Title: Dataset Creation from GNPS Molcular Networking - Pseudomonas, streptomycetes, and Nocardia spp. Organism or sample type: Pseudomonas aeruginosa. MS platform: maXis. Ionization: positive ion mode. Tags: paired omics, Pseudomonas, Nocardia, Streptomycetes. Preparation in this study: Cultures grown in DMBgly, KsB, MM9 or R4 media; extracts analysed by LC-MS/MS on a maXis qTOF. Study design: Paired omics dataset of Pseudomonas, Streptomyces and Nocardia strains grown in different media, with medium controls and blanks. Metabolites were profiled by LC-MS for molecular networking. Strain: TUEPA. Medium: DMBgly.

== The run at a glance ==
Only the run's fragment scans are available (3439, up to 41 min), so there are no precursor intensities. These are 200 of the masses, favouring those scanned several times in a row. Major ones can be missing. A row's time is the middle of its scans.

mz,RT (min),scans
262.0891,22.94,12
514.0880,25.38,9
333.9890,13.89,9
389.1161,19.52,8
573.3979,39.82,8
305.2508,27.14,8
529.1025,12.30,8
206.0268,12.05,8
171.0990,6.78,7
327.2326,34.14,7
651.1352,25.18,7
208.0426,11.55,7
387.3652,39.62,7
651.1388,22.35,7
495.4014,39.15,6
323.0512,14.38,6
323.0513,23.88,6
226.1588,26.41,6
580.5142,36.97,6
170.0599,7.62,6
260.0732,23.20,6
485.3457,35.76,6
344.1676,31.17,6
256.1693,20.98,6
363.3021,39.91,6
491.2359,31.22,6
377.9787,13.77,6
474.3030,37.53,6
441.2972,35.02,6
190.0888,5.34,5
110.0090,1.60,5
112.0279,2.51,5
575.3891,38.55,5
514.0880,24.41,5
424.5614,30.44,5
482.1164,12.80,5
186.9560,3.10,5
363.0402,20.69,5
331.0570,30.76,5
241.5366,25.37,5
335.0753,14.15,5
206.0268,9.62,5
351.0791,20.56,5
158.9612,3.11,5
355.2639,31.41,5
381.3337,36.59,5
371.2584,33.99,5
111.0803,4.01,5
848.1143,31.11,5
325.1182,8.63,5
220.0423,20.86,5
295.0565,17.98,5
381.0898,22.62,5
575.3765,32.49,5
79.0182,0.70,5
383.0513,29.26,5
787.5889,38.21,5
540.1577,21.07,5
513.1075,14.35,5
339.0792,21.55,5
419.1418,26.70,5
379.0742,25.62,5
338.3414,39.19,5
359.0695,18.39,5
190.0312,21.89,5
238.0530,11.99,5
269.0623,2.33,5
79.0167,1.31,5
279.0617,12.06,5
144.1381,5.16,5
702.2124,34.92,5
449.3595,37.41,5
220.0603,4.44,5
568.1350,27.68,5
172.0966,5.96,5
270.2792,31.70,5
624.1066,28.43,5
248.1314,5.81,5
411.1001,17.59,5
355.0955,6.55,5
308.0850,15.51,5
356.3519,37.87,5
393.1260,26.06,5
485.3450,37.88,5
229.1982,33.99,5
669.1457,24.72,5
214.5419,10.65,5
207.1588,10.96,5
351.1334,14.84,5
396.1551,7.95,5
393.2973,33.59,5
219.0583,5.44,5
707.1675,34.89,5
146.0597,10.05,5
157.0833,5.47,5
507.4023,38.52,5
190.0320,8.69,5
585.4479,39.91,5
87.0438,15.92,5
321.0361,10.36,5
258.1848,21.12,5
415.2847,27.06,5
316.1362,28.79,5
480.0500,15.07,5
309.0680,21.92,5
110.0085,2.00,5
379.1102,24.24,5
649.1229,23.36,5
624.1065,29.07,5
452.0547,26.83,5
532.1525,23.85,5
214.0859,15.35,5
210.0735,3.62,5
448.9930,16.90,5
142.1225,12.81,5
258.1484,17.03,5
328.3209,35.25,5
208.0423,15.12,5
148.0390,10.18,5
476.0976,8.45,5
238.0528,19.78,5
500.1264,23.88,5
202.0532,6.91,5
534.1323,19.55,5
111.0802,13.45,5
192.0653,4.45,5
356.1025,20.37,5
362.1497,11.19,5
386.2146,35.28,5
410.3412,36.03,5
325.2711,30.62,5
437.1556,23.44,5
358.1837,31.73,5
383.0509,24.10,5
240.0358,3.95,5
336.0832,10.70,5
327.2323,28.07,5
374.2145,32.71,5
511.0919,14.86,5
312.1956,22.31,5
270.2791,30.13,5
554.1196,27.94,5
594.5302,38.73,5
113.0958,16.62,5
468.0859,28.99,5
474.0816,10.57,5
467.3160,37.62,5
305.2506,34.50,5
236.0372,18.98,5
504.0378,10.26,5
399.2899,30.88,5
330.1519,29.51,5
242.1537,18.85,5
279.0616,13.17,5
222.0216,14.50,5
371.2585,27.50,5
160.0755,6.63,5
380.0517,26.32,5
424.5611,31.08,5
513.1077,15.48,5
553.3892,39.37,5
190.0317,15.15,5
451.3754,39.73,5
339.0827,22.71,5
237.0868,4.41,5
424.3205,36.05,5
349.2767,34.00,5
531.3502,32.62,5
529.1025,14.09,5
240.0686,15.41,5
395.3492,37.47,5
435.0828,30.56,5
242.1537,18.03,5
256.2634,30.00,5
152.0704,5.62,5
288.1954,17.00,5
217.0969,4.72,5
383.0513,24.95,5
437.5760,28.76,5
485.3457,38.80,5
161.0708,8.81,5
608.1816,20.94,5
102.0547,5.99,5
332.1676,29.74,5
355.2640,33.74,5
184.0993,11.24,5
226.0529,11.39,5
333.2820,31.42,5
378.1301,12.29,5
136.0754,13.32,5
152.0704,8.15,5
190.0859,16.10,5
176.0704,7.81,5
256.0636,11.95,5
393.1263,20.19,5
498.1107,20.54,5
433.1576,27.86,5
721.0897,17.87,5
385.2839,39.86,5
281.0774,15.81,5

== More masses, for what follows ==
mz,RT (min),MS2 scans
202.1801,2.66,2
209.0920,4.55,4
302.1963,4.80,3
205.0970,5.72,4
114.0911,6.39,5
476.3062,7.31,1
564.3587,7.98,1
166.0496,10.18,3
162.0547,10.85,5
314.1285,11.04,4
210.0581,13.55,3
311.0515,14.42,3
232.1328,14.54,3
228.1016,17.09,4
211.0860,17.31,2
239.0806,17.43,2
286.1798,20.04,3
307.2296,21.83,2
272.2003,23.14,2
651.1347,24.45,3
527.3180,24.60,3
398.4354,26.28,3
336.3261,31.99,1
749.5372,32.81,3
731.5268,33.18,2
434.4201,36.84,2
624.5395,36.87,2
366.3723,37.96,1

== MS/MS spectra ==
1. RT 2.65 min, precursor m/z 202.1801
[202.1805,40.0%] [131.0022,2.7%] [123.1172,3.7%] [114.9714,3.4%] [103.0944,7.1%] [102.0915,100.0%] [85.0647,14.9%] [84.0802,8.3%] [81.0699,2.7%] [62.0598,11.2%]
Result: C11H23NO2, seen as [M+H]+. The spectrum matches 4-Hydroxy-1-(2-hydroxyethyl)-2,2,6,6-tetramethylpiperidine, CC1(C)CC(O)CC(C)(C)N1CCO (MSI level 2).
Peaks: m/z 62.0598 C2H8NO+ | m/z 81.0699 C6H9+ | m/z 84.0802 C5H10N+ tetrahydropyridinium (piperidine type) | m/z 85.0647 C5H9O+ | m/z 102.0915 C5H12NO+ | m/z 123.1172 C9H15+ | m/z 202.1805 C11H24NO2+ (precursor)

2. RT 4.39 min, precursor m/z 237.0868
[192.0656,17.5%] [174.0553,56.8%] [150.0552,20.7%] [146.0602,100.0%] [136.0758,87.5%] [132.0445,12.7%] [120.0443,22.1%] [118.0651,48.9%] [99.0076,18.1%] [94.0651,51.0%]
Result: Level 2: Formylkynurenine | C11H12N2O4 | [M+H]+ | NC(CC(=O)c1ccccc1NC=O)C(=O)O.
Peaks: m/z 94.0651 C6H8N+ | m/z 99.0076 C4H3O3+ | m/z 118.0651 C8H8N+ | m/z 120.0443 C7H6NO+ | m/z 132.0445 C8H6NO+ | m/z 136.0758 C8H10NO+ | m/z 146.0602 C9H8NO+ (C2H5NO3 lost) | m/z 150.0552 C8H8NO2+ (C3H5NO2 lost) | m/z 174.0553 C10H8NO2+ (CH5NO2 lost) | m/z 192.0656 C10H10NO3+ (CH3NO lost)

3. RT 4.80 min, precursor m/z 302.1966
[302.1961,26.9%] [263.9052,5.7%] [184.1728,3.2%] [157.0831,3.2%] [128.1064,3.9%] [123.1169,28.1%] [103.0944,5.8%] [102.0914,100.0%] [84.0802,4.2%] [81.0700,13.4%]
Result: [M+H]+ of C15H27NO5; a weak lead is CC1(C)CC(OC(=O)CCC(=O)O)CC(C)(C)N1CCO or something close to it. (p = 0.52).
Peaks: m/z 81.0700 C6H9+ | m/z 84.0802 C5H10N+ | m/z 102.0914 C5H12NO+ | m/z 123.1169 C9H15+ | m/z 302.1961 C15H28NO5+ (precursor)
Possible structures for C15H27NO5 [M+H]+ (probability): CC1(C)CC(OC(=O)CCC(=O)O)CC(C)(C)N1CCO: 48% | CC1(C)CC(O)CC(C)(C)N1CCOC(=O)CCC(=O)O: 5% | CCON1C(C)(C)CC(OC(=O)CCC(=O)O)CC1(C)C: 4% | CC(O)N1C(C)(C)CC(OC(=O)CCC(=O)O)CC1(C)C: 3% | something else: 40%

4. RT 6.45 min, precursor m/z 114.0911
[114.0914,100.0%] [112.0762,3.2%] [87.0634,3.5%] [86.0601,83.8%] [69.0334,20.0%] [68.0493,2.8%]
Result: [M+H]+ of C6H11NO, probably 1-Ethyl-2-pyrrolidinone, CCN1CCCC1=O. (p = 0.85). Likely class: Pyrrolidines.
Peaks: m/z 69.0334 C4H5O+ (C2H7N lost) | m/z 86.0601 C4H8NO+ (C2H4 lost) | m/z 114.0914 C6H12NO+ (precursor)
Possible structures for C6H11NO [M+H]+ (probability): 1-Ethyl-2-pyrrolidinone, CCN1CCCC1=O: 85% | something else: 15%

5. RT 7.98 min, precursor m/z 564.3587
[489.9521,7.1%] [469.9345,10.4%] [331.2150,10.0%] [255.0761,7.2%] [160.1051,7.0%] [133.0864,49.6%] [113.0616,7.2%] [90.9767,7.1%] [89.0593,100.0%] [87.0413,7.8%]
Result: [M+NH4]+ of C24H50O13, probably dodecaethylene glycol, OCCOCCOCCOCCOCCOCCOCCOCCOCCOCCOCCOCCO. (p = 0.83).
Peaks: m/z 89.0593 C4H9O2+ | m/z 133.0864 C6H13O3+
Possible structures for C24H50O13 [M+NH4]+ (probability): dodecaethylene glycol, OCCOCCOCCOCCOCCOCCOCCOCCOCCOCCOCCOCCO: 83% | something else: 17%

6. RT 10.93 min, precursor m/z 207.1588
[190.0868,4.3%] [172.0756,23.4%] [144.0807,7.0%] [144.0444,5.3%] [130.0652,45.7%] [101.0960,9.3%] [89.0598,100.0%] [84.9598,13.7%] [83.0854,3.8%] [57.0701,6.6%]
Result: [M+H]+ of C10H22O4, probably Triethylene glycol monobutyl ether, CCCCOCCOCCOCCO. (p = 0.73). Likely class: Organooxygen compounds.
Peaks: m/z 57.0701 C4H9+ | m/z 89.0598 C4H9O2+ | m/z 101.0960 C6H13O+
Possible structures for C10H22O4 [M+H]+ (probability): Triethylene glycol monobutyl ether, CCCCOCCOCCOCCO: 73% | something else: 27%

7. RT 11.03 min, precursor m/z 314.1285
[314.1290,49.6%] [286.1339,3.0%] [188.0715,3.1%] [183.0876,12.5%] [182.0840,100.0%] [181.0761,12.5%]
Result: [M+H]+ of C20H15N3O; best candidate, uncertain: 3-(9H-pyrido[3,4-b]indol-1-ylmethyl)-1,3-dihydroindol-2-one, O=C1Nc2ccccc2C1Cc1nccc2c1[nH]c1ccccc12. (p = 0.66).
Peaks: m/z 181.0761 C12H9N2+ | m/z 182.0840 C12H10N2+• | m/z 314.1290 C20H16N3O+ (precursor)
Possible structures for C20H15N3O [M+H]+ (probability): 3-(9H-pyrido[3,4-b]indol-1-ylmethyl)-1,3-dihydroindol-2-one, O=C1Nc2ccccc2C1Cc1nccc2c1[nH]c1ccccc12: 66% | something else: 34%

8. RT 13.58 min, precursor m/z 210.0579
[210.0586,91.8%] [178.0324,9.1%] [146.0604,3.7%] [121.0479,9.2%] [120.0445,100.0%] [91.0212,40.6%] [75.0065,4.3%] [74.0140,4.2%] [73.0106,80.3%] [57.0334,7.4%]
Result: Level 2: Aerugine | C10H11NO2S | [M+H]+ | OCC1CSC(c2ccccc2O)=N1. Compound class: Benzenoids > Phenols.
Peaks: m/z 73.0106 C3H5S+ | m/z 91.0212 C3H7OS+ | m/z 120.0445 C7H6NO+ (C3H6OS lost) | m/z 146.0604 C9H8NO+ (CH4OS lost) | m/z 178.0324 C9H8NOS+ (CH4O lost) | m/z 210.0586 C10H12NO2S+ (precursor)

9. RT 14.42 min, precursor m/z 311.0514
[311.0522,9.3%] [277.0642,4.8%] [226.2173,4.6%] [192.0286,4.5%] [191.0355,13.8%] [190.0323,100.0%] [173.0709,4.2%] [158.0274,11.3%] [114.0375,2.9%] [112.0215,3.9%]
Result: [M+H]+ of C13H14N2O3S2, probably O=C(O)C1CSC(C2CSC(c3ccccc3O)=N2)N1. (p = 0.75). Likely class: Carboxylic acids and derivatives.
Peaks: m/z 158.0274 C6H8NO2S+ | m/z 173.0709 C10H9N2O+ | m/z 277.0642 C13H13N2O3S+ (H2S lost) | m/z 311.0522 C13H15N2O3S2+ (precursor)
Possible structures for C13H14N2O3S2 [M+H]+ (probability): O=C(O)C1CSC(C2CSC(c3ccccc3O)=N2)N1: 75% | something else: 25%

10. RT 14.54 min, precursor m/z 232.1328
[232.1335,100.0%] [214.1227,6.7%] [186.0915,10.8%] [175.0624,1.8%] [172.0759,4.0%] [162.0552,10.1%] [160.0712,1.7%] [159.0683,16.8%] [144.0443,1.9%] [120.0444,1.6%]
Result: [M+H]+ of C14H17NO2; best candidate, uncertain: 1-hydroxy-2-pentylquinolin-4-one, CCCCCc1cc(=O)c2ccccc2n1O. (p = 0.57). Likely class: Quinolines and derivatives.
Peaks: m/z 120.0444 C7H6NO+ | m/z 144.0443 C9H6NO+ (C5H12O lost) | m/z 159.0683 C10H9NO+• | m/z 162.0552 C9H8NO2+ (C5H10 lost) | m/z 172.0759 C11H10NO+ (C3H8O lost) | m/z 175.0624 C10H9NO2+• | m/z 186.0915 C12H12NO+ (C2H6O lost) | m/z 214.1227 C14H16NO+ (H2O lost) | m/z 232.1335 C14H18NO2+ (precursor)
Possible structures for C14H17NO2 [M+H]+ (probability): 1-hydroxy-2-pentylquinolin-4-one, CCCCCc1cc(=O)c2ccccc2n1O: 57% | something else: 43%

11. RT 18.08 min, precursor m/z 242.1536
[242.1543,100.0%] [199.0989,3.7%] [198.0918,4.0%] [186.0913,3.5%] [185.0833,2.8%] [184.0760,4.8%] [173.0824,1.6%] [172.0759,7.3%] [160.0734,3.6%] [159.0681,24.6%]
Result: Level 2: 2-(hept-2-en-1-yl)quinolin-4(1H)-one | C16H19NO | [M+H]+ | CCCCC=CCc1cc(=O)c2ccccc2[nH]1. Belongs to Organoheterocyclic compounds > Quinolines and derivatives.
Peaks: m/z 159.0681 C10H9NO+• | m/z 172.0759 C11H10NO+ (C5H10 lost) | m/z 184.0760 C12H10NO+ (C4H10 lost) | m/z 185.0833 C12H11NO+• | m/z 186.0913 C12H12NO+ (C4H8 lost) | m/z 198.0918 C13H12NO+ (C3H8 lost) | m/z 199.0989 C13H13NO+• | m/z 242.1543 C16H20NO+ (precursor)

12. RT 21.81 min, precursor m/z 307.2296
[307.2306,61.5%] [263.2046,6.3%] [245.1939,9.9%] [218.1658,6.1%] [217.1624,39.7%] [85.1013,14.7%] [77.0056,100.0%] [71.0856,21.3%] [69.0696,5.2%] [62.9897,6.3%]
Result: [M+H]+ of C16H34O3S; a weak lead is 2-(2-dodecylsulfinylethoxy)ethanol, CCCCCCCCCCCCS(=O)CCOCCO or something close to it. (p = 0.52).
Peaks: m/z 62.9897 CH3OS+ | m/z 69.0696 C5H9+ | m/z 71.0856 C5H11+ | m/z 77.0056 C2H5OS+ | m/z 85.1013 C6H13+ | m/z 217.1624 C12H25OS+ (C4H10O2 lost) | m/z 245.1939 C14H29OS+ (C2H6O2 lost) | m/z 263.2046 C14H31O2S+ (C2H4O lost) | m/z 307.2306 C16H35O3S+ (precursor)
Possible structures for C16H34O3S [M+H]+ (probability): 2-(2-dodecylsulfinylethoxy)ethanol, CCCCCCCCCCCCS(=O)CCOCCO: 46% | something else: 54%

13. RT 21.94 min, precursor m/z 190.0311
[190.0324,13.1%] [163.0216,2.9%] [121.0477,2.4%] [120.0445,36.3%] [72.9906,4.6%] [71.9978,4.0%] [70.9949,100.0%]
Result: [M+H-H2O]+ of C10H9NO2S; a weak lead is Aeruginol, OCc1csc(-c2ccccc2O)n1 or something close to it. (p = 0.51).
Peaks: m/z 70.9949 C3H3S+ | m/z 120.0445 C7H6NO+ (C3H2S lost)
Possible structures for C10H9NO2S [M+H-H2O]+ (probability): Aeruginol, OCc1csc(-c2ccccc2O)n1: 49% | something else: 51%

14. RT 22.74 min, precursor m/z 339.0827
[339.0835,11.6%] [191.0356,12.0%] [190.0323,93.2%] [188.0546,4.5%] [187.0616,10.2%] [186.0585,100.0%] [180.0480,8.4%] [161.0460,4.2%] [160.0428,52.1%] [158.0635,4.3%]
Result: [M+H]+ of C15H18N2O3S2. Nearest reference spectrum Pyochelin Methyl Ester, COC(=O)C1CSC(C2CSC(c3ccccc3O)=N2)N1C; the fit is partial, so an isomer is as likely.
Peaks: m/z 158.0635 C7H12NOS+ | m/z 160.0428 C6H10NO2S+ | m/z 180.0480 C9H10NOS+ | m/z 186.0585 C8H12NO2S+ | m/z 339.0835 C15H19N2O3S2+ (precursor)

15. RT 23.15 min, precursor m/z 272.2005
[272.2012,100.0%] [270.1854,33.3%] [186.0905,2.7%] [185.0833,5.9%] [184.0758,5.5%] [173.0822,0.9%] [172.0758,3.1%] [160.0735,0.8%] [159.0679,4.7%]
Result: [M+H]+ of C18H25NO; best candidate, uncertain: 2-Nonylquinolin-4(1h)-One, CCCCCCCCCc1cc(=O)c2ccccc2[nH]1.

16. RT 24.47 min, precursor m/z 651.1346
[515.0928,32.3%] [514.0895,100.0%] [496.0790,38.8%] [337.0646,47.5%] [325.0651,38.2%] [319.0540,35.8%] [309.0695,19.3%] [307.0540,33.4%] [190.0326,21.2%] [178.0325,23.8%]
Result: [M+H]+ of C34H26N4O6S2; a weak lead is Cn1c(SSc2c(C(=O)Nc3ccccc3C(=O)O)c3ccccc3n2C)c(C(=O)Nc2ccccc2C(=O)O)c2ccccc21 or something close to it. (p = 0.50).
Peaks: m/z 178.0325 C9H8NOS+ | m/z 496.0790 C27H18N3O3S2+ | m/z 514.0895 C27H20N3O4S2+
Possible structures for C34H26N4O6S2 [M+H]+ (probability): Cn1c(SSc2c(C(=O)Nc3ccccc3C(=O)O)c3ccccc3n2C)c(C(=O)Nc2ccccc2C(=O)O)c2ccccc21: 14% | something else: 86%

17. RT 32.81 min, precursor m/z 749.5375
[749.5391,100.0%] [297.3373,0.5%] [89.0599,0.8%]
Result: [M+Na]+ of C38H78O12; a weak lead is CCCCCCCCCCCCCCCCOCCOCCOCCOCCOCCOCCOCCOCCOCCOCCOCCO or something close to it. (p = 0.52). Likely class: Organooxygen compounds. Another ion of the same compound would help confirm this.
Peaks: m/z 89.0599 C4H9O2+ | m/z 749.5391 C38H78NaO12+ (precursor)

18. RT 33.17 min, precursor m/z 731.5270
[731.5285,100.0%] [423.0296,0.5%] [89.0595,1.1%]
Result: [M+Na]+ of C38H76O11; a weak lead is CCCCCCCCC=CCCCCCCCCOCCOCCOCCOCCOCCOCCOCCOCCOCCOCCO or something close to it. Another ion of the same compound would help confirm this. (p = 0.51)

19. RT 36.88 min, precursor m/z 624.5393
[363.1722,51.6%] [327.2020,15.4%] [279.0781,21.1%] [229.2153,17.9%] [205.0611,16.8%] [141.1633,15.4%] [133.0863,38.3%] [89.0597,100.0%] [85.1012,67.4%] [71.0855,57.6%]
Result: [M+NH4]+ of C34H70O8; a weak lead is CCCCCCCCCCOCCOCCOCCOCCOCCOCCOCCOCCCCCCCCCC or something close to it. (p = 0.52). Likely class: Organooxygen compounds.
Peaks: m/z 71.0855 C5H11+ | m/z 85.1012 C6H13+ | m/z 141.1633 C10H21+ | m/z 327.2020 C14H31O8+
Possible structures for C34H70O8 [M+NH4]+ (probability): CCCCCCCCCCOCCOCCOCCOCCOCCOCCOCCOCCCCCCCCCC: 42% | something else: 58%

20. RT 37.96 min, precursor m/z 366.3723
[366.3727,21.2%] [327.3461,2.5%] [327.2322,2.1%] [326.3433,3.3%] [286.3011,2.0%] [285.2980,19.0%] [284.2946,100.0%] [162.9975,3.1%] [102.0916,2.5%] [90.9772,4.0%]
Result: [M+H]+ of C24H47NO; a weak lead is N-cyclohexyloctadecanamide, CCCCCCCCCCCCCCCCCC(=O)NC1CCCCC1 or something close to it. This scan alone may not settle the call. (p = 0.60).
Peaks: m/z 284.2946 C18H38NO+ (C6H10 lost) | m/z 366.3727 C24H48NO+ (precursor)

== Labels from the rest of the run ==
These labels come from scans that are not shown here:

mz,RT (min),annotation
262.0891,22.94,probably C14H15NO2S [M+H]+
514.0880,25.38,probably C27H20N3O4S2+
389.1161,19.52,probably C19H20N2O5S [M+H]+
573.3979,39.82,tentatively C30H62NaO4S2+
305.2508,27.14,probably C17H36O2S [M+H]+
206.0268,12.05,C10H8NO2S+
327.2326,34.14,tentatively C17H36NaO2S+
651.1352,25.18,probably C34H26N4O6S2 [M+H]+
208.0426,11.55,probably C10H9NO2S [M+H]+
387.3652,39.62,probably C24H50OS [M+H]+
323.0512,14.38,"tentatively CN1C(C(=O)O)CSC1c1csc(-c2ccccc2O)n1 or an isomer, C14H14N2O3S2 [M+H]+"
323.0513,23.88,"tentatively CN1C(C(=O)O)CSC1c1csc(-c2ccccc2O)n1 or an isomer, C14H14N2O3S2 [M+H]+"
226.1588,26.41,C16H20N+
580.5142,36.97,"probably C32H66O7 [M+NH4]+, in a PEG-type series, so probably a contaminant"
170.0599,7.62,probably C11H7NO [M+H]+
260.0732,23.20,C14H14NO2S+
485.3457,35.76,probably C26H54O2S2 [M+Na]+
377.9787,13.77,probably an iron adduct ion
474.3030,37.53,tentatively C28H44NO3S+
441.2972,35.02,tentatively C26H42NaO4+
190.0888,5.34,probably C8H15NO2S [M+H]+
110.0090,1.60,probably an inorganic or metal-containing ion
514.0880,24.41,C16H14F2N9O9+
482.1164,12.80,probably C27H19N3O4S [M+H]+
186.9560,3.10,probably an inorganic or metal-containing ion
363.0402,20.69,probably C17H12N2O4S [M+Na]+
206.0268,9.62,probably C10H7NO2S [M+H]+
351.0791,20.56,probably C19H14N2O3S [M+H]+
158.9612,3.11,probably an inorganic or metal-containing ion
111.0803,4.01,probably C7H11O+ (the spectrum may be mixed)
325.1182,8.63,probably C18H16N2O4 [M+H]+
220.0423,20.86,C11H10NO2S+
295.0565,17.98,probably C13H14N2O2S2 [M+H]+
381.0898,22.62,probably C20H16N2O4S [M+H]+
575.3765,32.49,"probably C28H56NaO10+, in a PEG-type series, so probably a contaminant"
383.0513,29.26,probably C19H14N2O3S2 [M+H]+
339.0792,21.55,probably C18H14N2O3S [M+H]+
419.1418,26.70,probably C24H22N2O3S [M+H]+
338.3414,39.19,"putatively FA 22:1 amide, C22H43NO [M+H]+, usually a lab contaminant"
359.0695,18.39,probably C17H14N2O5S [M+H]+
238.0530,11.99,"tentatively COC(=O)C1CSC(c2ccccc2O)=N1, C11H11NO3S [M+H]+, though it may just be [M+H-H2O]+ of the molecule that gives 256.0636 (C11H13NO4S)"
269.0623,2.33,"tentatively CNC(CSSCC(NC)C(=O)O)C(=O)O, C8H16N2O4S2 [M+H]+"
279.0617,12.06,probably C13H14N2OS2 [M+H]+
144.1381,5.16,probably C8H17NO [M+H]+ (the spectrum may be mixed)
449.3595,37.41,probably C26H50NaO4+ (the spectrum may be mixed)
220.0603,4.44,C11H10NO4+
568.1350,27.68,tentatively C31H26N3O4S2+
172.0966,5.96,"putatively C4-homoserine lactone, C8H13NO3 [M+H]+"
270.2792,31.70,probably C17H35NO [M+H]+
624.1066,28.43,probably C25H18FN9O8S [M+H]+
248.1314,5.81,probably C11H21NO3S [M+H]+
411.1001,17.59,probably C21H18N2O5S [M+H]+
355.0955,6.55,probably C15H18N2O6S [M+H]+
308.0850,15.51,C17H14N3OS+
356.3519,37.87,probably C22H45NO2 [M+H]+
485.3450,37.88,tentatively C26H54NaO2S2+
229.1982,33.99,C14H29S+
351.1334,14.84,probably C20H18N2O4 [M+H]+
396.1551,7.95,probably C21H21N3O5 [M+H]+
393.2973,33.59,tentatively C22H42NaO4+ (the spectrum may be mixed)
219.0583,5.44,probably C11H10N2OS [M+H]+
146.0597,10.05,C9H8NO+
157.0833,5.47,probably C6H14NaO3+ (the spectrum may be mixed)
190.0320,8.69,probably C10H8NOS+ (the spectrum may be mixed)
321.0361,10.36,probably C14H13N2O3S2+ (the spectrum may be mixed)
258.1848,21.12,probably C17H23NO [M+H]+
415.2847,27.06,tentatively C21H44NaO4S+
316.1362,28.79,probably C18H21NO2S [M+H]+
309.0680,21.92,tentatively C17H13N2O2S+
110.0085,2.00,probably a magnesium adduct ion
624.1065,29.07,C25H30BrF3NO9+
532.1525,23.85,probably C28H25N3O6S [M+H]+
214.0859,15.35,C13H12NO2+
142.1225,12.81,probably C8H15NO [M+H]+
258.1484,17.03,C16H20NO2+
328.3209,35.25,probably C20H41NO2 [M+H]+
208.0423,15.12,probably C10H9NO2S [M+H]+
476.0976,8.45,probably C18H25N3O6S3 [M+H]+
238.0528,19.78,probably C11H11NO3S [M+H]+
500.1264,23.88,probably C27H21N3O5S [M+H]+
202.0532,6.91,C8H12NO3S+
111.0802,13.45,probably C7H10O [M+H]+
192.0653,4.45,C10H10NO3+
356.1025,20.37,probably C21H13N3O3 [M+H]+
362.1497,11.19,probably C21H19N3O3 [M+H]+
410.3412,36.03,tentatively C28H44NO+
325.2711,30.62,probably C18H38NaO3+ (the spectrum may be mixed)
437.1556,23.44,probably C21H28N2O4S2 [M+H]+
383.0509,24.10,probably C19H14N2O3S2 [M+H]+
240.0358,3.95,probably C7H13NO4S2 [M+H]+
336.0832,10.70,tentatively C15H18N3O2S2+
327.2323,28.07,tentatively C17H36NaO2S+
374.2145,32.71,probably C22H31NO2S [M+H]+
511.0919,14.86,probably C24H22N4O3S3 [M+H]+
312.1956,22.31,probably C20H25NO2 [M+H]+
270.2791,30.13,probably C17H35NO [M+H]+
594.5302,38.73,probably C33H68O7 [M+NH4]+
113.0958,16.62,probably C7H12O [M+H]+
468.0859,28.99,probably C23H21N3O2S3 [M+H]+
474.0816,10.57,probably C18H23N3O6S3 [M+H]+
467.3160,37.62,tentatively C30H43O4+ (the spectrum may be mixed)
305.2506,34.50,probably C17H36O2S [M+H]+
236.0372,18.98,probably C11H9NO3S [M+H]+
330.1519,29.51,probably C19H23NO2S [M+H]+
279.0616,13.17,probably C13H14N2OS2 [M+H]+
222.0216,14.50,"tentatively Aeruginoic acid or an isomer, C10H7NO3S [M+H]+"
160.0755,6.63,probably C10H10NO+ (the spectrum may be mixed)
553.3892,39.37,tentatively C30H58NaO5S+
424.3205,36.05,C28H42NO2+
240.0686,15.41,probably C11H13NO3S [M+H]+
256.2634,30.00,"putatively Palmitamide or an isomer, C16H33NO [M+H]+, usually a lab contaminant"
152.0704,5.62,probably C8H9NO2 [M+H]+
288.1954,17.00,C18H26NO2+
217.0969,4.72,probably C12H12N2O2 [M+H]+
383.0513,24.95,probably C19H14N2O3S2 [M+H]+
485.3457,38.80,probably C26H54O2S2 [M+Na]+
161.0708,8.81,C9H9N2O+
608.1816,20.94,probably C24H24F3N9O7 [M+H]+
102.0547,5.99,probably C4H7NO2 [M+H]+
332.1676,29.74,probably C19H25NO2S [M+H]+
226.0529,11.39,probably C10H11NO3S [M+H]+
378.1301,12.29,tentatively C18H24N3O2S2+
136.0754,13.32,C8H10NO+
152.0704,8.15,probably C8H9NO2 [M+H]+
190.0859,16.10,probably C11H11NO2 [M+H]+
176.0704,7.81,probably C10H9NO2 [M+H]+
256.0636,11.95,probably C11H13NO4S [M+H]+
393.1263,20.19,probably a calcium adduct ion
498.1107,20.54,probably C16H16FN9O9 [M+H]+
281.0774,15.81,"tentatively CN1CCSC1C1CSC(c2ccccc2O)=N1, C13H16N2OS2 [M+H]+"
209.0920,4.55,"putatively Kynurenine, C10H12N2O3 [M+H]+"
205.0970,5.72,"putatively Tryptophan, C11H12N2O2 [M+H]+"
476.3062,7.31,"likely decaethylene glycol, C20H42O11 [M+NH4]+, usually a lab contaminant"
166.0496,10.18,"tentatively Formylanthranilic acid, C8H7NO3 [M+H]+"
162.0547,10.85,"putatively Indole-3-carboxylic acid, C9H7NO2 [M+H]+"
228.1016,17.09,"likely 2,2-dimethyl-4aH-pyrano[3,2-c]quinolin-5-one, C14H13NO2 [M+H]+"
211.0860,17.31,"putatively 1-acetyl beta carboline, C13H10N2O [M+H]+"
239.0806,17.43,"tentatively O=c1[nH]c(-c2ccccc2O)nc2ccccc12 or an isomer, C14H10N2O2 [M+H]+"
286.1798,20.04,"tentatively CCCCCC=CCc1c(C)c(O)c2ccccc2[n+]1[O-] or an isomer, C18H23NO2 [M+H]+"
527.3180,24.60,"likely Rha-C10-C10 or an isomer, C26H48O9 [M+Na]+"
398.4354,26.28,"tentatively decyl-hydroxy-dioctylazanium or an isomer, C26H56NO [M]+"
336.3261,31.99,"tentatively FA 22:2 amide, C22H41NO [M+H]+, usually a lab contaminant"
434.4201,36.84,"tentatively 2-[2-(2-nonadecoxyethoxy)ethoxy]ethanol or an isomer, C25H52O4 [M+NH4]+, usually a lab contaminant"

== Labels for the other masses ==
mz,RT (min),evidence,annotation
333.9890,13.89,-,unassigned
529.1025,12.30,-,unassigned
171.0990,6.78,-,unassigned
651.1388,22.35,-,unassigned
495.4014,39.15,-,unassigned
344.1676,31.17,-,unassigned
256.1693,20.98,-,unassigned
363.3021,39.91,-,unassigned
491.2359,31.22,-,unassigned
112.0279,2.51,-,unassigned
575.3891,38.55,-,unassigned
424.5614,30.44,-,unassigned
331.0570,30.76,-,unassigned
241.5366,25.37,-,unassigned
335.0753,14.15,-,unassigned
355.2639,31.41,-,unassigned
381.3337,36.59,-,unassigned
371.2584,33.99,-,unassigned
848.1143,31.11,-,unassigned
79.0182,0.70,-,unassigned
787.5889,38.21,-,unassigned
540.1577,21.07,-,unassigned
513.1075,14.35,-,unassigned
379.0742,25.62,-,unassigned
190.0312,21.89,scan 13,"tentatively Aeruginol or an isomer, C10H9NO2S [M+H-H2O]+"
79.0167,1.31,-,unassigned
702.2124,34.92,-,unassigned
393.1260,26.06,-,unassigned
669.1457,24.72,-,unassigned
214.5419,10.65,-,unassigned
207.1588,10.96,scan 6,"likely Triethylene glycol monobutyl ether, C10H22O4 [M+H]+, usually a lab contaminant"
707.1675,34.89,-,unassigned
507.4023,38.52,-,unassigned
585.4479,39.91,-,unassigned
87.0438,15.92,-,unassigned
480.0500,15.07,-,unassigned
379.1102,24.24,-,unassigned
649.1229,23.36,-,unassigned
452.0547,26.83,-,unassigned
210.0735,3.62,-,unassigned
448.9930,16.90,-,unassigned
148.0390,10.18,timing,probably [M+H-H2O]+ of the molecule that gives 166.0496 (tentatively Formylanthranilic acid)
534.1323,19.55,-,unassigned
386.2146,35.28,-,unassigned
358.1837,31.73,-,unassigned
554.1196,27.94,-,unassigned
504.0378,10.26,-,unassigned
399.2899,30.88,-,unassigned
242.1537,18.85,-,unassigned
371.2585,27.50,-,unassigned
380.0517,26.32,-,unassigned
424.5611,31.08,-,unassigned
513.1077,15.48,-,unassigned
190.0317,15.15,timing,probably [M+H-H2O]+ of the molecule that gives 208.0423 (C10H9NO2S)
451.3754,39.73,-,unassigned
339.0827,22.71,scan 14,"tentatively Pyochelin Methyl Ester or an isomer, C15H18N2O3S2 [M+H]+"
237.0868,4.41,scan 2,"putatively Formylkynurenine, C11H12N2O4 [M+H]+"
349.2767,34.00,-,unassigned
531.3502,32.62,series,"likely an ethoxylated polymer, one of a series with steps of C2H4O"
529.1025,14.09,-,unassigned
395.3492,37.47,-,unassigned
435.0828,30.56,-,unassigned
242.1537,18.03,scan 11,"putatively 2-(hept-2-en-1-yl)quinolin-4(1H)-one, C16H19NO [M+H]+"
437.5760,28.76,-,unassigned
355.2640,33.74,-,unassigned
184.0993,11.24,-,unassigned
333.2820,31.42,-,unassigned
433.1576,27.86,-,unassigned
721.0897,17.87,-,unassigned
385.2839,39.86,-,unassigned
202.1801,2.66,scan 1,"putatively 4-Hydroxy-1-(2-hydroxyethyl)-2,2,6,6-tetramethylpiperidine, C11H23NO2 [M+H]+, usually a lab contaminant"
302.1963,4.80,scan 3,"tentatively CC1(C)CC(OC(=O)CCC(=O)O)CC(C)(C)N1CCO or an isomer, C15H27NO5 [M+H]+, usually a lab contaminant"
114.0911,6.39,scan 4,"likely 1-Ethyl-2-pyrrolidinone, C6H11NO [M+H]+, usually a lab contaminant"
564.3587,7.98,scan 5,"likely dodecaethylene glycol, C24H50O13 [M+NH4]+, usually a lab contaminant"
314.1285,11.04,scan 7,"tentatively 3-(9H-pyrido[3,4-b]indol-1-ylmethyl)-1,3-dihydroindol-2-one, C20H15N3O [M+H]+"
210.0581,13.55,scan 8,"putatively Aerugine, C10H11NO2S [M+H]+"
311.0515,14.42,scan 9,"likely O=C(O)C1CSC(C2CSC(c3ccccc3O)=N2)N1, C13H14N2O3S2 [M+H]+"
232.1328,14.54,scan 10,"tentatively 1-hydroxy-2-pentylquinolin-4-one, C14H17NO2 [M+H]+"
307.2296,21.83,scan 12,"tentatively 2-(2-dodecylsulfinylethoxy)ethanol or an isomer, C16H34O3S [M+H]+"
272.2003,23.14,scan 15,"tentatively 2-Nonylquinolin-4(1h)-One, C18H25NO [M+H]+"
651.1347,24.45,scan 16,"tentatively Cn1c(SSc2c(C(=O)Nc3ccccc3C(=O)O)c3ccccc3n2C)c(C(=O)Nc2ccccc2C(=O)O)c2ccccc21 or an isomer, C34H26N4O6S2 [M+H]+"
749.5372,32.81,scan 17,"tentatively CCCCCCCCCCCCCCCCOCCOCCOCCOCCOCCOCCOCCOCCOCCOCCOCCO or an isomer, C38H78O12 [M+Na]+, usually a lab contaminant"
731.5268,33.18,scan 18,"tentatively CCCCCCCCC=CCCCCCCCCOCCOCCOCCOCCOCCOCCOCCOCCOCCOCCO or an isomer, C38H76O11 [M+Na]+, usually a lab contaminant"
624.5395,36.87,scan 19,"tentatively CCCCCCCCCCOCCOCCOCCOCCOCCOCCOCCOCCCCCCCCCC or an isomer, C34H70O8 [M+NH4]+, usually a lab contaminant"
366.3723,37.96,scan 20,"tentatively N-cyclohexyloctadecanamide or an isomer, C24H47NO [M+H]+, usually a lab contaminant"

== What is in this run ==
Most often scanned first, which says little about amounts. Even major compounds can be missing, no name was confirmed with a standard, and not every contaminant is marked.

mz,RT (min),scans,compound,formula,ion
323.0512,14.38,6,tentatively CN1C(C(=O)O)CSC1c1csc(-c2ccccc2O)n1 or an isomer,C14H14N2O3S2,[M+H]+
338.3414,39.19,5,"putatively FA 22:1 amide, usually a lab contaminant",C22H43NO,[M+H]+
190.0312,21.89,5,tentatively Aeruginol or an isomer,C10H9NO2S,[M+H-H2O]+
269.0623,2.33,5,tentatively CNC(CSSCC(NC)C(=O)O)C(=O)O,C8H16N2O4S2,[M+H]+
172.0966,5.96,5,putatively C4-homoserine lactone,C8H13NO3,[M+H]+
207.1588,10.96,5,"likely Triethylene glycol monobutyl ether, usually a lab contaminant",C10H22O4,[M+H]+
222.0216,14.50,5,tentatively Aeruginoic acid or an isomer,C10H7NO3S,[M+H]+
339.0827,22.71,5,tentatively Pyochelin Methyl Ester or an isomer,C15H18N2O3S2,[M+H]+
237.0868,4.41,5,putatively Formylkynurenine,C11H12N2O4,[M+H]+
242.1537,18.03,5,putatively 2-(hept-2-en-1-yl)quinolin-4(1H)-one,C16H19NO,[M+H]+
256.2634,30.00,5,"putatively Palmitamide or an isomer, usually a lab contaminant",C16H33NO,[M+H]+
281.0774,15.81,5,tentatively CN1CCSC1C1CSC(c2ccccc2O)=N1,C13H16N2OS2,[M+H]+
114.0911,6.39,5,"likely 1-Ethyl-2-pyrrolidinone, usually a lab contaminant",C6H11NO,[M+H]+
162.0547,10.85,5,putatively Indole-3-carboxylic acid,C9H7NO2,[M+H]+
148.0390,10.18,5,tentatively Formylanthranilic acid,C8H7NO3,probably [M+H-H2O]+
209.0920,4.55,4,putatively Kynurenine,C10H12N2O3,[M+H]+
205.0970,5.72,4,putatively Tryptophan,C11H12N2O2,[M+H]+
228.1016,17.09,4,"likely 2,2-dimethyl-4aH-pyrano[3,2-c]quinolin-5-one",C14H13NO2,[M+H]+
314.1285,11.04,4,"tentatively 3-(9H-pyrido[3,4-b]indol-1-ylmethyl)-1,3-dihydroindol-2-one",C20H15N3O,[M+H]+
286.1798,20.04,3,tentatively CCCCCC=CCc1c(C)c(O)c2ccccc2[n+]1[O-] or an isomer,C18H23NO2,[M+H]+
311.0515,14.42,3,likely O=C(O)C1CSC(C2CSC(c3ccccc3O)=N2)N1,C13H14N2O3S2,[M+H]+
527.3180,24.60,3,likely Rha-C10-C10 or an isomer,C26H48O9,[M+Na]+
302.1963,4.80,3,"tentatively CC1(C)CC(OC(=O)CCC(=O)O)CC(C)(C)N1CCO or an isomer, usually a lab contaminant",C15H27NO5,[M+H]+
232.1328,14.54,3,tentatively 1-hydroxy-2-pentylquinolin-4-one,C14H17NO2,[M+H]+
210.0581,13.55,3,putatively Aerugine,C10H11NO2S,[M+H]+
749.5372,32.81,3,"tentatively CCCCCCCCCCCCCCCCOCCOCCOCCOCCOCCOCCOCCOCCOCCOCCOCCO or an isomer, usually a lab contaminant",C38H78O12,[M+Na]+
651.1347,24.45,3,tentatively Cn1c(SSc2c(C(=O)Nc3ccccc3C(=O)O)c3ccccc3n2C)c(C(=O)Nc2ccccc2C(=O)O)c2ccccc21 or an isomer,C34H26N4O6S2,[M+H]+
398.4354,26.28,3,tentatively decyl-hydroxy-dioctylazanium or an isomer,C26H56NO,[M]+
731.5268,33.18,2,"tentatively CCCCCCCCC=CCCCCCCCCOCCOCCOCCOCCOCCOCCOCCOCCOCCOCCO or an isomer, usually a lab contaminant",C38H76O11,[M+Na]+
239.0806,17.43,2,tentatively O=c1[nH]c(-c2ccccc2O)nc2ccccc12 or an isomer,C14H10N2O2,[M+H]+
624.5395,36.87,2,"tentatively CCCCCCCCCCOCCOCCOCCOCCOCCOCCOCCOCCCCCCCCCC or an isomer, usually a lab contaminant",C34H70O8,[M+NH4]+
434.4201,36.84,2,"tentatively 2-[2-(2-nonadecoxyethoxy)ethoxy]ethanol or an isomer, usually a lab contaminant",C25H52O4,[M+NH4]+
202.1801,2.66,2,"putatively 4-Hydroxy-1-(2-hydroxyethyl)-2,2,6,6-tetramethylpiperidine, usually a lab contaminant",C11H23NO2,[M+H]+
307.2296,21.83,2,tentatively 2-(2-dodecylsulfinylethoxy)ethanol or an isomer,C16H34O3S,[M+H]+
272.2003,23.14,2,tentatively 2-Nonylquinolin-4(1h)-One,C18H25NO,[M+H]+
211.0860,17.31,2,putatively 1-acetyl beta carboline,C13H10N2O,[M+H]+
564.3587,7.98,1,"likely dodecaethylene glycol, usually a lab contaminant",C24H50O13,[M+NH4]+
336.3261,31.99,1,"tentatively FA 22:2 amide, usually a lab contaminant",C22H41NO,[M+H]+
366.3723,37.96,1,"tentatively N-cyclohexyloctadecanamide or an isomer, usually a lab contaminant",C24H47NO,[M+H]+
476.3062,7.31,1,"likely decaethylene glycol, usually a lab contaminant",C20H42O11,[M+NH4]+